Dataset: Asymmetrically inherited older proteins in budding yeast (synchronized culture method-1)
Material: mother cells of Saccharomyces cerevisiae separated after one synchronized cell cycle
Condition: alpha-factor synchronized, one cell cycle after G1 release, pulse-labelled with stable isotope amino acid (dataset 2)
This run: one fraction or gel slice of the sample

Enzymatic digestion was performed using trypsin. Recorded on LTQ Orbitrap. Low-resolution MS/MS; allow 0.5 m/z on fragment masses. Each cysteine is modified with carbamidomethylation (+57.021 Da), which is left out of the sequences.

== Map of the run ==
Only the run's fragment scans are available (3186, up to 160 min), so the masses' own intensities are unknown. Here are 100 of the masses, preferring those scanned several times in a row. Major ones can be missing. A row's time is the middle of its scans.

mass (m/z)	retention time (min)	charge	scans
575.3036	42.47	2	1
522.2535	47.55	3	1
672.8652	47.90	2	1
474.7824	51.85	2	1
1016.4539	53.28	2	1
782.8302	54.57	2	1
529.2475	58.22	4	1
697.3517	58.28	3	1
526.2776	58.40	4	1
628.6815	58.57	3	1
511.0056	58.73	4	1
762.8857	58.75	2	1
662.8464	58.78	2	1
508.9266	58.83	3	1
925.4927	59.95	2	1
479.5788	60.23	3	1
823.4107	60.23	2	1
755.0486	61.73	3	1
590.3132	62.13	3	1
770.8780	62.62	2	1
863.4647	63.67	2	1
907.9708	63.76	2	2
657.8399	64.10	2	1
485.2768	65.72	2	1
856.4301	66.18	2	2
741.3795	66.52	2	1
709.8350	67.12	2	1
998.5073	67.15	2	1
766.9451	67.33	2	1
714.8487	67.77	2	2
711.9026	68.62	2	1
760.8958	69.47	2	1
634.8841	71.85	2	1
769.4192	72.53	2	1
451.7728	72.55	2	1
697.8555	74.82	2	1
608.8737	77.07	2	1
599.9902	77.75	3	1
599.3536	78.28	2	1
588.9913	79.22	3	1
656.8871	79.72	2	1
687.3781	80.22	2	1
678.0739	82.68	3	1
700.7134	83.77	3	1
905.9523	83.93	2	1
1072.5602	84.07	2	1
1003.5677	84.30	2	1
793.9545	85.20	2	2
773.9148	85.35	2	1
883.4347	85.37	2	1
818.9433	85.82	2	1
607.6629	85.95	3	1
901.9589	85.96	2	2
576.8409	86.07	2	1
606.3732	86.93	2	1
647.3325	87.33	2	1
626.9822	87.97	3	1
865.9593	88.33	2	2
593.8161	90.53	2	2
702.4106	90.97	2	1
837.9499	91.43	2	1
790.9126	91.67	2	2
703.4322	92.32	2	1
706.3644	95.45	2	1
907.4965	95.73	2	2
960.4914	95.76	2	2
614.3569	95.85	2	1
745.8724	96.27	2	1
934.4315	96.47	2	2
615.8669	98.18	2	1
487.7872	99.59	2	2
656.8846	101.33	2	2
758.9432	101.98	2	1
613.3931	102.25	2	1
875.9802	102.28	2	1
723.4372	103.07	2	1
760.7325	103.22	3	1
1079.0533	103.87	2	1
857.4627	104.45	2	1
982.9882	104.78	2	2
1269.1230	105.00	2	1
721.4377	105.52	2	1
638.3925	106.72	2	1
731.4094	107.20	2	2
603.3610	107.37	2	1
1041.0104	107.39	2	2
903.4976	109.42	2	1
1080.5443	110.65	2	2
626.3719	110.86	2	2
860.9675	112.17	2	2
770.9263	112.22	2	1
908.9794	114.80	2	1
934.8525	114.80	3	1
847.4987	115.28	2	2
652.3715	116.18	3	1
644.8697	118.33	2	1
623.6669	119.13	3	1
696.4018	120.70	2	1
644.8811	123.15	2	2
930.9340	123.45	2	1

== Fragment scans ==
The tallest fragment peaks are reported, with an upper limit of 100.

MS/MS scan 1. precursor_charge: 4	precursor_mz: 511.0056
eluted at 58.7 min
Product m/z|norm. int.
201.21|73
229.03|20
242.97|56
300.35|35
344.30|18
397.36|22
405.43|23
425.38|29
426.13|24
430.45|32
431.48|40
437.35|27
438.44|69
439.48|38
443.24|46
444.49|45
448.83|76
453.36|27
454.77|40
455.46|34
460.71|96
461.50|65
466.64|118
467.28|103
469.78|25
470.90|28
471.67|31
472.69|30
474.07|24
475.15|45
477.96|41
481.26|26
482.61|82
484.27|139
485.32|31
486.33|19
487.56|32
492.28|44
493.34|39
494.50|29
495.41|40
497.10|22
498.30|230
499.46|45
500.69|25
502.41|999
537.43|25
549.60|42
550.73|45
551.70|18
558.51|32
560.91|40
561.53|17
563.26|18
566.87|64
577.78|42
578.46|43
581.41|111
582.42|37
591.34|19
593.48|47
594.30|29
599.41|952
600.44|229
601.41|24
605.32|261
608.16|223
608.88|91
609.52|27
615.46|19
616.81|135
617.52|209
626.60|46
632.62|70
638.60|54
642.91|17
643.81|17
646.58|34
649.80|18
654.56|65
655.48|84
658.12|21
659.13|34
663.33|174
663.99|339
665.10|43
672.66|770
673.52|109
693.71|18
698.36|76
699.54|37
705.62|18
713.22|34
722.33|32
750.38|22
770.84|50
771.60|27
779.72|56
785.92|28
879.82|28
Best hit: DLDKYDHTINQVDSLHK (99%)
Source protein: Protein SSO1 (SSO1, P32867)
What each peak is: 397.36 [y3], 467.28 [y4-NH3], 484.27 [y4], 485.32 [y4+i], 599.41 [y5], 600.44 [y5+i], 605.32 [y15^3], 608.16 [b10^2], 663.33 [b11-H2O^2], 672.66 [b11^2], 698.36 [y6], 699.54 [y6+i], 750.38 [b6]

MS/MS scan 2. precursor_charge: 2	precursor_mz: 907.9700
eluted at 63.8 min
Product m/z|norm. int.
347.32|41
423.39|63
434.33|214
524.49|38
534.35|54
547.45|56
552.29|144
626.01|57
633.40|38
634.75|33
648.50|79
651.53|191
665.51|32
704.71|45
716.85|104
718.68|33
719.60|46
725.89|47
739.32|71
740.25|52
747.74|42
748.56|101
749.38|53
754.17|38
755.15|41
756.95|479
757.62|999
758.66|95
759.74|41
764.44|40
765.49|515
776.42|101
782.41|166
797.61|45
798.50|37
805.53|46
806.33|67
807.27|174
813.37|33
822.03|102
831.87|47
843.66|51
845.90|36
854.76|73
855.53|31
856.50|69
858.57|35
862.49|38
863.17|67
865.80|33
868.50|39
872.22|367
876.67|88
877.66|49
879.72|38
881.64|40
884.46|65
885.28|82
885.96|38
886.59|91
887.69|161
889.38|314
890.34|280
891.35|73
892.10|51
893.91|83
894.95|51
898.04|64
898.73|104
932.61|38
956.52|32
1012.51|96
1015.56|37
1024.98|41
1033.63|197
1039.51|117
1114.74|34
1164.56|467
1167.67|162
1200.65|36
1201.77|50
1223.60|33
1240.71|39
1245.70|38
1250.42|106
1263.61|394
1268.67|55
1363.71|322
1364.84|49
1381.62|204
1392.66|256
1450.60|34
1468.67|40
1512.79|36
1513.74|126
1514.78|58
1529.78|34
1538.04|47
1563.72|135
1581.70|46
Best hit: TAIHEVMEQQTISISK (99%)
Source protein: DNA replication licensing factor MCM7 (MCM7, P38132)
What each peak is: 347.32 [y3], 423.39 [b4], 434.33 [y4], 534.35 [b5-H2O], 547.45 [y5], 552.29 [b5], 633.40 [b6-H2O], 648.50 [y6], 651.53 [b6], 764.44 [b7-H2O], 765.49 [y13^2], 776.42 [y7], 782.41 [b7], 822.03 [y14^2], 886.59 [y8-H2O], 1015.56 [y9-H2O], 1033.63 [y9], 1039.51 [b9], 1164.56 [y10], 1167.67 [b10], 1245.70 [y11-H2O], 1250.42 [b11-H2O], 1263.61 [y11], 1268.67 [b11], 1363.71 [b12-H2O], 1364.84 [b12-H2O+i], 1381.62 [b12], 1392.66 [y12], 1468.67 [b13], 1512.79 [y13-NH3], 1529.78 [y13], 1563.72 [b14-H2O], 1581.70 [b14]

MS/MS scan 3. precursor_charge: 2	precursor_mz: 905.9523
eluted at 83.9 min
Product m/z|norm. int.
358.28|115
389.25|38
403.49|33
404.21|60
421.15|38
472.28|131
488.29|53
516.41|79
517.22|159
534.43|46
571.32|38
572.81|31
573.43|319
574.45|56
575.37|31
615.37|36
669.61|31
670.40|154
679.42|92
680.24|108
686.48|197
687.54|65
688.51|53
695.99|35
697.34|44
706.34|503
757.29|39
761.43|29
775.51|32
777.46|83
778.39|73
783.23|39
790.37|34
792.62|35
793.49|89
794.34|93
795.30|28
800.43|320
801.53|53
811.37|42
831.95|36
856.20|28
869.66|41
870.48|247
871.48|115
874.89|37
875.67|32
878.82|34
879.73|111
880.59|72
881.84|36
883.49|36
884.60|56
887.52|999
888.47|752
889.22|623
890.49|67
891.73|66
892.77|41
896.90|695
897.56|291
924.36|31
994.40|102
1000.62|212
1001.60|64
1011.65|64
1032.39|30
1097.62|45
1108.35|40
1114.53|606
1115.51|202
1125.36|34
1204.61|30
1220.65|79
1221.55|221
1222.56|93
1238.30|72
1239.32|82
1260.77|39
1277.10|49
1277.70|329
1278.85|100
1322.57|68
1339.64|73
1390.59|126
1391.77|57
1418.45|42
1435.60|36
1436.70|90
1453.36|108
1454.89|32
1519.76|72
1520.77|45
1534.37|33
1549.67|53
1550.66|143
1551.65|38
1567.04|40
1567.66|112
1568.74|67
Best hit: QYELYNLSNLTNNPK (99%)
Source protein: Increased sodium tolerance protein 2 (IST2, P38250)
What each peak is: 358.28 [y3], 404.21 [b3-NH3], 421.15 [b3], 472.28 [y4], 516.41 [b4-H2O], 517.22 [b4-NH3], 534.43 [b4], 573.43 [y5], 574.45 [y5+i], 679.42 [b5-H2O], 680.24 [b5-NH3], 686.48 [y6], 687.54 [y6+i], 695.99 [y12^2], 697.34 [b5], 793.49 [b6-H2O], 794.34 [b6-NH3], 795.30 [b6-NH3+i], 800.43 [y7], 801.53 [y7+i], 811.37 [b6], 870.48 [y8-NH3], 871.48 [y8-NH3+i], 887.52 [y8], 896.90 [parent-H2O^2], 1000.62 [y9], 1001.60 [y9+i], 1011.65 [b8], 1114.53 [y10], 1115.51 [y10+i], 1220.65 [b10-H2O], 1221.55 [b10-NH3], 1222.56 [b10-NH3+i], 1260.77 [y11-NH3], 1277.70 [y11], 1278.85 [y11+i], 1339.64 [b11], 1436.70 [b12-NH3], 1519.76 [y13], 1520.77 [y13+i], 1567.66 [b13], 1568.74 [b13+i]

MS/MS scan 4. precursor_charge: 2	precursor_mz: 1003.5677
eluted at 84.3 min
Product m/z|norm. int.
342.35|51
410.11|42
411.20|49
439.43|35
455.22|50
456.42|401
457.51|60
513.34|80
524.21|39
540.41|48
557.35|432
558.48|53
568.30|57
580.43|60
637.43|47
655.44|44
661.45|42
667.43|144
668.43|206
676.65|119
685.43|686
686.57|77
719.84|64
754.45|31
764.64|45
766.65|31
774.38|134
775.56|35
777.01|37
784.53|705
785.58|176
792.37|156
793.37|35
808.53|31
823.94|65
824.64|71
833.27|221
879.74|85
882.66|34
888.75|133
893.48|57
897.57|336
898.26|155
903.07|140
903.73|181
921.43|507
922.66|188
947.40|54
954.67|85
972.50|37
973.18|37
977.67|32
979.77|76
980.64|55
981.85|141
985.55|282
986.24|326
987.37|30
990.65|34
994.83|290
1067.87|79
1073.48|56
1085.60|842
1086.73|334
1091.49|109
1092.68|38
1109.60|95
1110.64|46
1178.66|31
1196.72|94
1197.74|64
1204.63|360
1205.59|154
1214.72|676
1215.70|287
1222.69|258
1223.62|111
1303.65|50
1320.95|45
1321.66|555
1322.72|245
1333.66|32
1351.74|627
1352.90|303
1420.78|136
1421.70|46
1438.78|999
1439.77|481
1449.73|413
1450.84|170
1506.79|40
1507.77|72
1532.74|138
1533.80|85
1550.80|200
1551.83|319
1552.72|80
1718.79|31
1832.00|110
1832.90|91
Best hit: LVELLSHESTLVQTPALR (99%)
Source protein: Importin subunit alpha (SRP1, Q02821)
What each peak is: 455.22 [b4], 456.42 [y4], 457.51 [y4+i], 557.35 [y5], 558.48 [y5+i], 568.30 [b5], 637.43 [b6-H2O], 655.44 [b6], 667.43 [y6-H2O or y12-H2O^2], 668.43 [y6-NH3], 676.65 [y12^2], 685.43 [y6], 686.57 [y6+i], 719.84 [y13^2], 774.38 [b7-H2O], 775.56 [b7-H2O+i], 784.53 [y7], 785.58 [y7+i], 792.37 [b7], 793.37 [b7+i], 833.27 [y15^2], 893.48 [a8], 897.57 [y8], 921.43 [b8], 990.65 [b9-H2O], 994.83 [parent-H2O^2], 1085.60 [y10], 1086.73 [y10+i], 1091.49 [b10-H2O], 1092.68 [b10-H2O+i], 1109.60 [b10], 1110.64 [b10+i], 1196.72 [y11-H2O], 1204.63 [b11-H2O], 1205.59 [b11-H2O+i], 1214.72 [y11], 1215.70 [y11+i], 1222.69 [b11], 1223.62 [b11+i], 1303.65 [b12-H2O], 1321.66 [b12], 1322.72 [b12+i], 1333.66 [y12-H2O], 1351.74 [y12], 1352.90 [y12+i], 1420.78 [y13-H2O], 1438.78 [y13], 1439.77 [y13+i], 1449.73 [b13], 1450.84 [b13+i], 1532.74 [b14-H2O], 1550.80 [b14], 1551.83 [y14], 1552.72 [y14+i], 1832.00 [b17], 1832.90 [b17+i]

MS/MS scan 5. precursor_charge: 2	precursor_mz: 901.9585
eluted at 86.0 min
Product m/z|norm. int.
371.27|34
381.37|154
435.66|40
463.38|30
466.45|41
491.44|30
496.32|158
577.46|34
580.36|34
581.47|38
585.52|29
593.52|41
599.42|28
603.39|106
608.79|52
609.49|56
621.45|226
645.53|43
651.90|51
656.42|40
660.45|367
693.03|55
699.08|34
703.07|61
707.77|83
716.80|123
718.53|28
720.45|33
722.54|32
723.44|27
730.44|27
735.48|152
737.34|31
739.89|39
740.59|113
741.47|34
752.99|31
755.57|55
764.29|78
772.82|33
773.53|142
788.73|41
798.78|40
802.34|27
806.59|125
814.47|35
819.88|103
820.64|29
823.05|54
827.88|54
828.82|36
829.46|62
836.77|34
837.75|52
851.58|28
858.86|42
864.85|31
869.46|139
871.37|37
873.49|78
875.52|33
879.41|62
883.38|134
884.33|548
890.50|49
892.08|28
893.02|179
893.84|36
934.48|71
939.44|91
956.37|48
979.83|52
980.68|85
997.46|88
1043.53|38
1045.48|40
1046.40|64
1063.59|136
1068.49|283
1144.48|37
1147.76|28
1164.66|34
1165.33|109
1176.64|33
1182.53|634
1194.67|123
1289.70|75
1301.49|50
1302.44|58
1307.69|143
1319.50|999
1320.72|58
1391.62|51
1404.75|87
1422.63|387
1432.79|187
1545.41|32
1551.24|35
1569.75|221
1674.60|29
Best hit: GTVLLHNAQEMLDFSK (99%)
Source protein: T-complex protein 1 subunit theta (CCT8, P47079)
What each peak is: 371.27 [b4], 381.37 [y3], 466.45 [b5-H2O], 496.32 [y4], 593.52 [a6], 603.39 [b6-H2O], 609.49 [y5], 621.45 [b6], 660.45 [y11^2], 716.80 [y12^2], 718.53 [b7-NH3], 735.48 [b7], 740.59 [y6], 741.47 [y6+i], 773.53 [y13^2], 806.59 [b8], 869.46 [y7], 893.02 [parent-H2O^2], 934.48 [b9], 997.46 [y8], 1063.59 [b10], 1068.49 [y9], 1164.66 [y10-H2O], 1176.64 [b11-H2O], 1182.53 [y10], 1194.67 [b11], 1289.70 [b12-H2O], 1307.69 [b12], 1319.50 [y11], 1404.75 [b13-H2O], 1422.63 [b13], 1432.79 [y12], 1569.75 [b14]

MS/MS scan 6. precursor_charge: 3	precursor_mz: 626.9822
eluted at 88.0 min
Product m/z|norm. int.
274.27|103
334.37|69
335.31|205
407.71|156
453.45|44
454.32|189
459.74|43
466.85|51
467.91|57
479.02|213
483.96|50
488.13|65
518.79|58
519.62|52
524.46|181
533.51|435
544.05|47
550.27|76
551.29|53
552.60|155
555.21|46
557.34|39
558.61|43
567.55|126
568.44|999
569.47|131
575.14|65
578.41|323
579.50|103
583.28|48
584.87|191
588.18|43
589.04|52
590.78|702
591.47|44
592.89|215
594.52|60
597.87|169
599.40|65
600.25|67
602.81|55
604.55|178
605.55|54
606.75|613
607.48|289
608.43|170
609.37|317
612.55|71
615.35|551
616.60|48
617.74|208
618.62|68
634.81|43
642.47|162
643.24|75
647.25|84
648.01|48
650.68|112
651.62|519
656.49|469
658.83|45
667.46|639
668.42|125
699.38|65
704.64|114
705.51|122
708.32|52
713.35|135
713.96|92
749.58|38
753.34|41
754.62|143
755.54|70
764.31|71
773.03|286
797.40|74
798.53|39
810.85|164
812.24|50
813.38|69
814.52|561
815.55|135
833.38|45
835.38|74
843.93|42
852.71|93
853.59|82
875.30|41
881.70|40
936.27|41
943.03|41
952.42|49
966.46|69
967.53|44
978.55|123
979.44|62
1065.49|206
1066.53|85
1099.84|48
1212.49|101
Best hit: VDIHIPCTEFVNLCR[Label:13C(6)] (99%)
Source protein: Poly(A) polymerase (PAP1, P29468)
What each peak is: 454.32 [y3], 524.46 [b9-H2O^2], 533.51 [b9^2], 568.44 [y4], 569.47 [y4+i], 578.41 [b5], 579.50 [b5+i], 597.87 [b10-H2O^2], 602.81 [y9^2], 606.75 [b10^2], 642.47 [y10-H2O^2], 651.62 [y10^2], 656.49 [b11^2], 667.46 [y5], 668.42 [y5+i], 704.64 [b12-H2O^2], 713.35 [b12^2], 814.52 [y6], 815.55 [y6+i], 1065.49 [b9], 1066.53 [b9+i]

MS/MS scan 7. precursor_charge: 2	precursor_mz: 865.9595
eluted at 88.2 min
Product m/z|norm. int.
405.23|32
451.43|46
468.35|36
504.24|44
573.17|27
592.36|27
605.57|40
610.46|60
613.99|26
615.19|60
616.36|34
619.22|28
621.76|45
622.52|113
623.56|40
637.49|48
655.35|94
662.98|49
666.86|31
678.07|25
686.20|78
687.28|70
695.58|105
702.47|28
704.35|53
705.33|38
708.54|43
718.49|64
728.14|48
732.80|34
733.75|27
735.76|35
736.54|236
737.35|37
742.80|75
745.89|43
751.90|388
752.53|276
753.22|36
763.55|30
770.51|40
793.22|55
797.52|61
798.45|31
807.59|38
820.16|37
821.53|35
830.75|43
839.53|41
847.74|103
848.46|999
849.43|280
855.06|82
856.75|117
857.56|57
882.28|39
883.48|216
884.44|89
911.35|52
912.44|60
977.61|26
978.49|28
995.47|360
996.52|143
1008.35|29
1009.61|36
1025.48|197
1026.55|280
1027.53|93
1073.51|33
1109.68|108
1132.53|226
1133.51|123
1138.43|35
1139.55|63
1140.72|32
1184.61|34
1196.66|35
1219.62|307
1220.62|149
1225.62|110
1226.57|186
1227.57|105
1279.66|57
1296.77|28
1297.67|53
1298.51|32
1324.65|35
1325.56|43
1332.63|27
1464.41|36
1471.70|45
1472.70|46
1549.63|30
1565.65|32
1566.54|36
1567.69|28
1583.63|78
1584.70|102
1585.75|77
Best hit: VELGLSHFPESQFLK (99%)
Source protein: Enhancer of translation termination 1 (ETT1, Q08421)
What each peak is: 622.52 [y5], 623.56 [y5+i], 695.58 [y12^2], 718.49 [b7-H2O], 736.54 [b7 or b13^2], 751.90 [y13^2], 848.46 [y7], 849.43 [y7+i], 856.75 [parent-H2O^2], 883.48 [b8], 884.44 [b8+i], 977.61 [y8-H2O], 978.49 [y8-NH3], 995.47 [y8], 996.52 [y8+i], 1109.68 [b10], 1132.53 [y9], 1133.51 [y9+i], 1196.66 [b11], 1219.62 [y10], 1220.62 [y10+i], 1324.65 [b12], 1332.63 [y11], 1471.70 [b13], 1472.70 [b13+i], 1584.70 [b14], 1585.75 [b14+i]

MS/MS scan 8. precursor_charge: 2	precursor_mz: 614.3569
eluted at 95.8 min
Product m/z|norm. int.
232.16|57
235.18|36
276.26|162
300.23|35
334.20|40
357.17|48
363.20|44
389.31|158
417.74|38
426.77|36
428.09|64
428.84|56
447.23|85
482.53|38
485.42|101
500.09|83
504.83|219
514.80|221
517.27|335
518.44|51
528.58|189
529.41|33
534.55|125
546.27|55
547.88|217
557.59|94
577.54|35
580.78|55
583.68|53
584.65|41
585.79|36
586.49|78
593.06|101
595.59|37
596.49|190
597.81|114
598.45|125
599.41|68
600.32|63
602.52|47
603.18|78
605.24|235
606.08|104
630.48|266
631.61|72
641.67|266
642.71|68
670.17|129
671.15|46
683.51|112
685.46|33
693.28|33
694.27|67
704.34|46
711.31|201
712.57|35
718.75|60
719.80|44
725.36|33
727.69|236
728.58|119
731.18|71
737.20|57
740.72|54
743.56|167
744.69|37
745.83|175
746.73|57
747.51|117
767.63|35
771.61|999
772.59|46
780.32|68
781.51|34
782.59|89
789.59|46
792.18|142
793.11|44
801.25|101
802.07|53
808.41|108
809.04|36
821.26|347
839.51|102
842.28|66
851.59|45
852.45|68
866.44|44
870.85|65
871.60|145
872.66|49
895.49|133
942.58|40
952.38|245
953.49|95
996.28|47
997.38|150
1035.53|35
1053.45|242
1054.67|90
Best hit: GDLAQILQLTR (99%)
Source protein: Aldehyde dehydrogenase [NAD(P)+] 1 (ALD2, P47771)
What each peak is: 276.26 [y2], 357.17 [b4], 389.31 [y3], 485.42 [b5], 517.27 [y4], 518.44 [y4+i], 528.58 [y9^2], 598.45 [b6], 605.24 [parent-H2O^2], 630.48 [y5], 631.61 [y5+i], 711.31 [b7], 743.56 [y6], 744.69 [y6+i], 839.51 [b8], 871.60 [y7], 872.66 [y7+i], 942.58 [y8]

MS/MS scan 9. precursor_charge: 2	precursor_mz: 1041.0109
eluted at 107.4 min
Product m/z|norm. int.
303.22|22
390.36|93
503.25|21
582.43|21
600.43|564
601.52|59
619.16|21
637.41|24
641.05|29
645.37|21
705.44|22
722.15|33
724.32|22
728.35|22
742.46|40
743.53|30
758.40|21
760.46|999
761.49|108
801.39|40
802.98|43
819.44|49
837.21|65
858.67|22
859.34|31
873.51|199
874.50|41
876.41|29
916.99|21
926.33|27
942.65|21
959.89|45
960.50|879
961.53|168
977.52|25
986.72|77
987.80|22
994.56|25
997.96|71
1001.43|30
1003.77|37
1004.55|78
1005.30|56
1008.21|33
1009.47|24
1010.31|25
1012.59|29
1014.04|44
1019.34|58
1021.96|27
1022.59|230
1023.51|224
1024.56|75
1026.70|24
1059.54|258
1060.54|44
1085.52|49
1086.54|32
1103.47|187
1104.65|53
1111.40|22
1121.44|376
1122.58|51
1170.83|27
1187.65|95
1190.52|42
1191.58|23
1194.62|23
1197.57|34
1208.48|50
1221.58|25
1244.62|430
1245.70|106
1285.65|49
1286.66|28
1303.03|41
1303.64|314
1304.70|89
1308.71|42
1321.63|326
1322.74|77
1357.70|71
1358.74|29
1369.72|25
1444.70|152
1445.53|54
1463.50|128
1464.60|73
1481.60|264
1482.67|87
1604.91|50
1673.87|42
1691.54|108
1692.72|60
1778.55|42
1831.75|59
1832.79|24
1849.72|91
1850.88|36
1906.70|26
Best hit: TFDLCSLGQVSLCPLSAGR (99%)
Source protein: Flavin carrier protein 2 (FLC2, P39719)
What each peak is: 303.22 [y3], 390.36 [y4], 503.25 [y5], 600.43 [y6], 601.52 [y6+i], 619.16 [b5-H2O], 637.41 [b5], 724.32 [b6], 760.46 [y7], 761.49 [y7+i], 802.98 [y15^2], 819.44 [b7-H2O], 873.51 [y8], 874.50 [y8+i], 876.41 [b8-H2O], 960.50 [y9], 961.53 [y9+i], 1004.55 [b9-H2O], 1022.59 [b9], 1059.54 [y10], 1060.54 [y10+i], 1103.47 [b10-H2O], 1104.65 [b10-H2O+i], 1121.44 [b10], 1122.58 [b10+i], 1187.65 [y11], 1190.52 [b11-H2O], 1208.48 [b11], 1244.62 [y12], 1245.70 [y12+i], 1303.64 [b12-H2O], 1321.63 [b12], 1322.74 [b12+i], 1357.70 [y13], 1358.74 [y13+i], 1444.70 [y14], 1445.53 [y14+i], 1463.50 [b13-H2O], 1481.60 [b13], 1482.67 [b13+i], 1604.91 [y15], 1673.87 [b15-H2O], 1691.54 [b15], 1692.72 [b15+i], 1831.75 [b17-H2O], 1849.72 [b17], 1850.88 [b17+i]

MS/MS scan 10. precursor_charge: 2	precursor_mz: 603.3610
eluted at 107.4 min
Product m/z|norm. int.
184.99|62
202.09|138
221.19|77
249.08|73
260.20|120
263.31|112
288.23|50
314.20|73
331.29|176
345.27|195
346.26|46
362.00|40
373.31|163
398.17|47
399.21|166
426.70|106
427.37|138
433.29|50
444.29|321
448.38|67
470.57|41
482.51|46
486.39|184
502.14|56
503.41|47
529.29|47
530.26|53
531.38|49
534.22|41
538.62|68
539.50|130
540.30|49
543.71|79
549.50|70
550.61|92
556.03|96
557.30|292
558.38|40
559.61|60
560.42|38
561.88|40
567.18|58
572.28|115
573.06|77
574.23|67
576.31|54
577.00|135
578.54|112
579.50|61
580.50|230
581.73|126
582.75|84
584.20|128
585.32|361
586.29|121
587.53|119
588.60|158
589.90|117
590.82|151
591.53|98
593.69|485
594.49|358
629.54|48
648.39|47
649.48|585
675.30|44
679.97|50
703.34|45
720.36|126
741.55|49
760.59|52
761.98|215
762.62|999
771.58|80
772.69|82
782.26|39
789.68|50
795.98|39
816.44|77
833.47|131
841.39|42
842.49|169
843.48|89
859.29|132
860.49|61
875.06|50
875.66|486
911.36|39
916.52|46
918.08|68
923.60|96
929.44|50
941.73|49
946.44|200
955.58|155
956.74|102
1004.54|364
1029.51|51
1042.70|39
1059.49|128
Best hit: SNEILYLILK (99%)
Source protein: Importin beta SMX1 (SXM1, Q04175)
What each peak is: 184.99 [b2-NH3], 202.09 [b2], 260.20 [y2], 314.20 [b3-NH3], 331.29 [b3], 373.31 [y3], 444.29 [b4], 486.39 [y4], 529.29 [a5], 557.30 [b5], 558.38 [b5+i], 649.48 [y5], 703.34 [b6-NH3], 720.36 [b6], 762.62 [y6], 816.44 [b7-NH3], 833.47 [b7], 875.66 [y7], 929.44 [b8-NH3], 946.44 [b8], 1004.54 [y8], 1042.70 [b9-NH3], 1059.49 [b9]

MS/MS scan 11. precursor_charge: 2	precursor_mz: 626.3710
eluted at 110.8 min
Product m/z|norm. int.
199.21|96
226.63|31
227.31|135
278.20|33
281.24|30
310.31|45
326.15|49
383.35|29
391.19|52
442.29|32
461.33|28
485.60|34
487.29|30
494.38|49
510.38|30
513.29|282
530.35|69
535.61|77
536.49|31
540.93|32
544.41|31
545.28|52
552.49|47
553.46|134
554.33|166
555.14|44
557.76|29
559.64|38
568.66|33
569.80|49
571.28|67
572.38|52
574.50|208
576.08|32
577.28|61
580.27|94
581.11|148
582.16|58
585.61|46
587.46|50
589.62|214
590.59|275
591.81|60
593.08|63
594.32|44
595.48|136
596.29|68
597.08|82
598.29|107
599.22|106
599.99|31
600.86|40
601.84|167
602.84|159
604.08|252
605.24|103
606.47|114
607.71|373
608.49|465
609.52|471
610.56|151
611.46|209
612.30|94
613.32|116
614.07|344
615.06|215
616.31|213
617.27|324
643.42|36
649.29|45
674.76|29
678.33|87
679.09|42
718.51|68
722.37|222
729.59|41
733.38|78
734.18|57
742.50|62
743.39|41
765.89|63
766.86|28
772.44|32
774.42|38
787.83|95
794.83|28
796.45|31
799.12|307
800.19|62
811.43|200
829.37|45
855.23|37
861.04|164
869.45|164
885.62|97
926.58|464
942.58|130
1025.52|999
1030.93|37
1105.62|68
Best hit: LIVGFLDALYK (99%)
Source protein: Sphingosine-1-phosphate lyase (DPL1, Q05567)
What each peak is: 199.21 [a2], 326.15 [b3], 383.35 [b4], 494.38 [y4], 513.29 [y9^2 or b5-NH3], 530.35 [b5], 609.52 [y5], 610.56 [y5+i], 617.27 [parent-H2O^2], 643.42 [b6], 722.37 [y6], 811.43 [b8-H2O], 829.37 [b8], 869.45 [y7], 926.58 [y8], 942.58 [b9], 1025.52 [y9], 1105.62 [b10]

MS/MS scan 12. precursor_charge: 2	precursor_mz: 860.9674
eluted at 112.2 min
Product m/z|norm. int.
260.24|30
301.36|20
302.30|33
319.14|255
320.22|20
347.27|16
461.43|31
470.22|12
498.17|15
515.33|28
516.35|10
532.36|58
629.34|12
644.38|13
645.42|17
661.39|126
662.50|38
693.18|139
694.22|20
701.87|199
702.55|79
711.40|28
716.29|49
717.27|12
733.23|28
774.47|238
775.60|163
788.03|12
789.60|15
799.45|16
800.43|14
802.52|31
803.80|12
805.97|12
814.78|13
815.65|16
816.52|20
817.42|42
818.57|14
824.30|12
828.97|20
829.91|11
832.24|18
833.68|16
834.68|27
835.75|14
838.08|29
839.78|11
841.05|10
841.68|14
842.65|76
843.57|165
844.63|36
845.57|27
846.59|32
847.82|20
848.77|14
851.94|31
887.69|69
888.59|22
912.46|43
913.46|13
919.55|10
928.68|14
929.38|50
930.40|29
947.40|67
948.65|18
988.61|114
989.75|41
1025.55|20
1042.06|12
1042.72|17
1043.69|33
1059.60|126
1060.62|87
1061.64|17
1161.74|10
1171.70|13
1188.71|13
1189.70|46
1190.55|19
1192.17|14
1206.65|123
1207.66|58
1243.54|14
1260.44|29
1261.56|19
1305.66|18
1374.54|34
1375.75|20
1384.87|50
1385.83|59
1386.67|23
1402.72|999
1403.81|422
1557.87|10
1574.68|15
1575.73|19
Best hit: NGFPVFATIIEANSIK (99%)
Source protein: DNA replication licensing factor MCM2 (MCM2, P29469)
What each peak is: 260.24 [y2], 319.14 [b3], 461.43 [y4], 532.36 [y5], 661.39 [y6], 693.18 [y13-H2O^2], 701.87 [y13^2], 716.29 [b7-NH3], 717.27 [b7-NH3+i], 774.47 [y7], 817.42 [b8-NH3], 818.57 [b8-NH3+i], 851.94 [parent-H2O^2], 887.69 [y8], 888.59 [y8+i], 947.40 [b9], 988.61 [y9], 989.75 [y9+i], 1043.69 [b10-NH3], 1059.60 [y10], 1060.62 [b10], 1061.64 [b10+i], 1206.65 [y11], 1207.66 [y11+i], 1384.87 [y13-H2O], 1385.83 [y13-NH3], 1386.67 [y13-NH3+i], 1402.72 [y13], 1403.81 [y13+i]

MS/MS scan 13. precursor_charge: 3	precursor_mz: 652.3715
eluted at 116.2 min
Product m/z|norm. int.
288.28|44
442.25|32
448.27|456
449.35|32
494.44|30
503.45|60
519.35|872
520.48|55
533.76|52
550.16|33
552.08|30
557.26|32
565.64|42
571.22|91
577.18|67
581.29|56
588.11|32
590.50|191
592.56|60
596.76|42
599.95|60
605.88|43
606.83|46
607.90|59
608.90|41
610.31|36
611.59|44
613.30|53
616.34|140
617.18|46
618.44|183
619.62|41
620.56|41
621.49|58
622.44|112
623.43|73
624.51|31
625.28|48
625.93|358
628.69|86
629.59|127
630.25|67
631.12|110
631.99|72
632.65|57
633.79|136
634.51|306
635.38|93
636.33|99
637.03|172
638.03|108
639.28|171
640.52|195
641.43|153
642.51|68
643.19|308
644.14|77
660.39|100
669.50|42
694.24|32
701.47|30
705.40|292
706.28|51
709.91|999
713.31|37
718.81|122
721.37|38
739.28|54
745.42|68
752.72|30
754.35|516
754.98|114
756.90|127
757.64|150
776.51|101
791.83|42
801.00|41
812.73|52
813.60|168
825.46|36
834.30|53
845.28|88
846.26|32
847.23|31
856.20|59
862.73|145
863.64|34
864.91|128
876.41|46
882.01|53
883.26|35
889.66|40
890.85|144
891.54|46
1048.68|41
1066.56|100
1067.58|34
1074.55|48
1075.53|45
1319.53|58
Best hit: LIQSDSIPLVLASVACIR (99%)
Source protein: Vacuolar protein 8 (VAC8, P39968)
What each peak is: 288.28 [y2], 442.25 [b4], 448.27 [y3], 449.35 [y3+i], 519.35 [y4], 520.48 [y4+i], 557.26 [b5], 590.50 [b11^2], 599.95 [y11^2], 618.44 [y5], 619.62 [y5+i], 625.93 [b12^2], 660.39 [b13-H2O^2], 705.40 [y6], 706.28 [y6+i], 709.91 [b14-H2O^2], 718.81 [b14^2], 754.35 [b15^2], 757.64 [y14^2], 776.51 [y7], 801.00 [y15^2], 864.91 [y16^2], 889.66 [y8], 1048.68 [b10-H2O], 1066.56 [b10], 1067.58 [b10+i]

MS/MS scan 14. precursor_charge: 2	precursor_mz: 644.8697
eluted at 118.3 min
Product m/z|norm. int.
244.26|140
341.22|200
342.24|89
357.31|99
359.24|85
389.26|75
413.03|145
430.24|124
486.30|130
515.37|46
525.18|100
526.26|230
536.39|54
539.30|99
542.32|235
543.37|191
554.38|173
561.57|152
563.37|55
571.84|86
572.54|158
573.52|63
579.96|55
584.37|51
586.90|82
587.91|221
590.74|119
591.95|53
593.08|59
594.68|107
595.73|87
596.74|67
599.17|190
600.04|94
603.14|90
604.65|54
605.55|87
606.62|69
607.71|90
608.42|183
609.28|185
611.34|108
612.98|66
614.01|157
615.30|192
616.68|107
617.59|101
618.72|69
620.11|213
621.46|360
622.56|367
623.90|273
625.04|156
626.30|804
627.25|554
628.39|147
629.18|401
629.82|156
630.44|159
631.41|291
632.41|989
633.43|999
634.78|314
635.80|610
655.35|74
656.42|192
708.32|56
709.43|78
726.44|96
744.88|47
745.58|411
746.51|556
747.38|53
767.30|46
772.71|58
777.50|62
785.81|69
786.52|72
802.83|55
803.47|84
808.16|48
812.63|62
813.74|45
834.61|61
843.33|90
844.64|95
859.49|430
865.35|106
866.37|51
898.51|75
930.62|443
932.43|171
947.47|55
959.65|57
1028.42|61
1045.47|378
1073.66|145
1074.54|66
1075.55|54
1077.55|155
Best hit: NPFAILFELPK (99%)
Source protein: EST/SMG-like protein 2 (ESL2, P36168)
What each peak is: 244.26 [y2], 341.22 [b3-H2O], 357.31 [y3], 359.24 [b3], 430.24 [b4], 486.30 [y4], 515.37 [a5], 526.26 [b5-NH3], 587.91 [y10^2], 633.43 [y5], 635.80 [parent-H2O^2], 656.42 [b6], 746.51 [y6], 747.38 [y6+i], 786.52 [b7-NH3], 803.47 [b7], 859.49 [y7], 930.62 [y8], 1045.47 [b9], 1077.55 [y9]

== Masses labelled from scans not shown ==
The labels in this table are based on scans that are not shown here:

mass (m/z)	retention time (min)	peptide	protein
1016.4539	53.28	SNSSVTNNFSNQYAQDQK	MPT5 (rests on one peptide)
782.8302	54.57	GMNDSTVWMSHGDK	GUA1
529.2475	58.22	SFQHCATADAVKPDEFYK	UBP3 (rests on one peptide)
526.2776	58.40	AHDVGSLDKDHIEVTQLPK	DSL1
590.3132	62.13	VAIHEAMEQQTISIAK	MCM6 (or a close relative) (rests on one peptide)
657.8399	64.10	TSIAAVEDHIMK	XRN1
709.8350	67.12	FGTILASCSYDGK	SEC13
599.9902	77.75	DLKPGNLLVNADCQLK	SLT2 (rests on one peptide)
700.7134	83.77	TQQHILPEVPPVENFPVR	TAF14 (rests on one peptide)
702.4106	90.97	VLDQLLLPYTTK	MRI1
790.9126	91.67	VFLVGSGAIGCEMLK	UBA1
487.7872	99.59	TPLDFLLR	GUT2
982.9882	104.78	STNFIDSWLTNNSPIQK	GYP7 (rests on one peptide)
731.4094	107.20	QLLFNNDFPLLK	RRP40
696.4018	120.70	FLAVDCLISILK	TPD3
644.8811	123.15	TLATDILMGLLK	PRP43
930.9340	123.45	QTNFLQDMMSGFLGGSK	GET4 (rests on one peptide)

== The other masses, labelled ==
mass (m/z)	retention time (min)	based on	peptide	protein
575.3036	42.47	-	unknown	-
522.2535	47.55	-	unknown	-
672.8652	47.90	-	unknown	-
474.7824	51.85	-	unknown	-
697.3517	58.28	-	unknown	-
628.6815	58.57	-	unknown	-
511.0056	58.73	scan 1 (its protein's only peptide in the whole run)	DLDKYDHTINQVDSLHK	SSO1 (rests on one peptide)
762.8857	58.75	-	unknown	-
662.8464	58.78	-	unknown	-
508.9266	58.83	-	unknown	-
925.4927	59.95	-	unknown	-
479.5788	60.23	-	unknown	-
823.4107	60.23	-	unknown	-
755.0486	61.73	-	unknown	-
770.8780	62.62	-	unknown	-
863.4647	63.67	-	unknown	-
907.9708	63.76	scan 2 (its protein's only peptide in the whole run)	TAIHEVMEQQTISISK	MCM7 (rests on one peptide)
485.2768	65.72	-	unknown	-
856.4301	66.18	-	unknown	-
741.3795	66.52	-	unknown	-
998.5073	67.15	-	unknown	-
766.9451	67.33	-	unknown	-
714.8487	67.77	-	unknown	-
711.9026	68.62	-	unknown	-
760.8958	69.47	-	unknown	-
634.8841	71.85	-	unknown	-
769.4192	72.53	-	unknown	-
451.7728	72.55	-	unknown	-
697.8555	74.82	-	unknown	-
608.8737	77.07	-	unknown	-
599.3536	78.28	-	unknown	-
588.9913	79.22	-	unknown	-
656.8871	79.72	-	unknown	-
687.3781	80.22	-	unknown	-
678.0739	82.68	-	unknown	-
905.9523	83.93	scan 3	QYELYNLSNLTNNPK	IST2
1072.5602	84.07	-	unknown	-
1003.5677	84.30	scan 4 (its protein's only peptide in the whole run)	LVELLSHESTLVQTPALR	SRP1 (rests on one peptide)
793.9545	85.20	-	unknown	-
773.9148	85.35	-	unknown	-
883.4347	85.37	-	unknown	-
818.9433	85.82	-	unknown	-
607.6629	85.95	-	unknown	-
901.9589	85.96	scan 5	GTVLLHNAQEMLDFSK	CCT8
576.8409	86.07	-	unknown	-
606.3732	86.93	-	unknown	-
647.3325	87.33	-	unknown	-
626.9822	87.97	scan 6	VDIHIPCTEFVNLCR[Label:13C(6)]	PAP1
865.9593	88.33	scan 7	VELGLSHFPESQFLK	ETT1
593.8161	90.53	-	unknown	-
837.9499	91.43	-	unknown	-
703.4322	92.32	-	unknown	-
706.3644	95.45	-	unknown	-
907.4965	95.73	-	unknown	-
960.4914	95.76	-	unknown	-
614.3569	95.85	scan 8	GDLAQILQLTR	ALD2
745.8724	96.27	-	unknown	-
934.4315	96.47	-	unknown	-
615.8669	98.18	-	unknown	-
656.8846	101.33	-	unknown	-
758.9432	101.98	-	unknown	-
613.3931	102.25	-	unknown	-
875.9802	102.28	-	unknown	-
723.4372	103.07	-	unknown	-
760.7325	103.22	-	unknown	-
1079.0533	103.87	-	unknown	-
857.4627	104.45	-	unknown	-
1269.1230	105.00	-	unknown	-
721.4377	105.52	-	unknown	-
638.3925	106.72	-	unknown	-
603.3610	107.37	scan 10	SNEILYLILK	SXM1
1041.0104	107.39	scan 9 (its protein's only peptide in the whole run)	TFDLCSLGQVSLCPLSAGR	FLC2 (rests on one peptide)
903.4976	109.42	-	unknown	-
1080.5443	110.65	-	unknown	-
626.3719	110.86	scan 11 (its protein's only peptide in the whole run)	LIVGFLDALYK	DPL1 (rests on one peptide)
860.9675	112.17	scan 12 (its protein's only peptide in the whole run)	NGFPVFATIIEANSIK	MCM2 (rests on one peptide)
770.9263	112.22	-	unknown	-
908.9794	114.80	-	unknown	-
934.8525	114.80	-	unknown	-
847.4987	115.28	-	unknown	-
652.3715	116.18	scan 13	LIQSDSIPLVLASVACIR	VAC8
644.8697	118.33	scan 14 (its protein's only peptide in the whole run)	NPFAILFELPK	ESL2 (rests on one peptide)
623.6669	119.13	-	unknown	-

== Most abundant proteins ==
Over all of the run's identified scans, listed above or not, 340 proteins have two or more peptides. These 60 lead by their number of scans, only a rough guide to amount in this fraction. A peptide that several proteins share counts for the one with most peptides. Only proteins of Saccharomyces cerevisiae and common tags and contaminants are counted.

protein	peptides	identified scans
Phosphoglycerate kinase (PGK1, P00560)	4	50
Heat shock protein SSA1 (SSA1, P10591)	6	48
Fructose-bisphosphate aldolase (FBA1, P14540)	5	38
Pyruvate kinase 1 (CDC19, P00549)	7	34
Alcohol dehydrogenase 1 (ADH1, P00330)	3	31
Trypsin (P00761, Sus scrofa), a common contaminant	2	25
Enolase 2 (ENO2, P00925)	4	23
Fatty acid synthase subunit alpha (FAS2, P19097)	12	18
Pyruvate decarboxylase isozyme 1 (PDC1, P06169)	5	17
Acetyl-CoA carboxylase (ACC1, Q00955)	10	13
Elongation factor 2 (EFT1, P32324)	10	12
Ribosome-associated molecular chaperone SSB2 (SSB2, P40150)	7	12
ATP-dependent molecular chaperone HSP82 (HSP82, P02829) (or a close relative)	5	12
Protein BMH1 (BMH1, P29311)	4	10
eIF-2-alpha kinase activator GCN1 (GCN1, P33892)	8	9
Multifunctional protein URA2 (URA2, P07259)	8	9
Isoleucine--tRNA ligase, cytoplasmic (ILS1, P09436)	6	9
Fatty acid synthase subunit beta (FAS1, P07149)	6	9
Aconitate hydratase, mitochondrial (ACO1, P19414)	5	9
Glucose-6-phosphate isomerase (PGI1, P12709)	5	9
ATP synthase subunit beta, mitochondrial (ATP2, P00830)	8	8
Importin subunit beta-4 (KAP123, P40069)	6	8
Phosphoribosylformylglycinamidine synthase (ADE6, P38972)	5	8
Eukaryotic peptide chain release factor GTP-binding subunit (SUP35, P05453)	4	8
ATP synthase subunit alpha, mitochondrial (ATP1, P07251)	4	8
Elongation factor 3A (YEF3, P16521)	4	8
ATP-dependent 6-phosphofructokinase subunit alpha (PFK1, P16861)	7	7
V-type proton ATPase catalytic subunit A (VMA1, P17255)	7	7
Ribosome-associated complex subunit SSZ1 (SSZ1, P38788)	5	7
Ribose-phosphate pyrophosphokinase 5 (PRS5, Q12265)	5	7
Hexokinase-2 (HXK2, P04807)	4	7
Aminopeptidase 2, mitochondrial (APE2, P32454)	4	7
Large ribosomal subunit protein eL31A (RPL31A, P0C2H8) (or a close relative)	2	7
Phosphatidylinositol-3-phosphatase SAC1 (SAC1, P32368)	6	6
Coatomer subunit alpha (COP1, P53622)	6	6
Glutamate synthase [NADH] (GLT1, Q12680)	6	6
Cystathionine beta-synthase (CYS4, P32582)	5	6
Protein GVP36 (GVP36, P40531)	5	6
5-methyltetrahydropteroyltriglutamate--homocysteine methyltransferase (MET6, P05694)	5	6
Valine--tRNA ligase, mitochondrial (VAS1, P07806)	5	6
Glutathione reductase (GLR1, P41921)	4	6
Protein ARG5,6, mitochondrial (ARG5,6, Q01217)	4	6
Bifunctional purine biosynthetic protein ADE5,7 (ADE57, P07244)	4	6
Endoplasmic reticulum chaperone BiP (KAR2, P16474)	3	6
Histidine biosynthesis trifunctional protein (HIS4, P00815)	3	6
Mannose-1-phosphate guanyltransferase (PSA1, P41940)	3	6
Small ribosomal subunit protein eS25A (RPS25A, Q3E792) (or a close relative)	3	6
ATP-dependent RNA helicase eIF4A (TIF1, P10081)	2	6
Large ribosomal subunit protein uL14A (RPL23A, P0CX41)	2	6
Glutamine--tRNA ligase (GLN4, P13188)	5	5
ATP-dependent 6-phosphofructokinase subunit beta (PFK2, P16862)	5	5
Aspartate--tRNA ligase, cytoplasmic (DPS1, P04802)	5	5
Adenosylhomocysteinase (SAH1, P39954)	5	5
Protein transport protein SEC24 (SEC24, P40482)	5	5
Pyruvate carboxylase 2 (PYC2, P32327)	5	5
Import motor subunit, mitochondrial (SSC1, P0CS90)	5	5
Medium-chain fatty acid ethyl ester synthase/esterase 2 (EHT1, P38295)	5	5
Aldehyde dehydrogenase [NAD(P)+] 1 (ALD2, P47771)	5	5
Protein transport protein SEC13 (SEC13, Q04491)	5	5
3-isopropylmalate dehydratase (LEU1, P07264)	4	5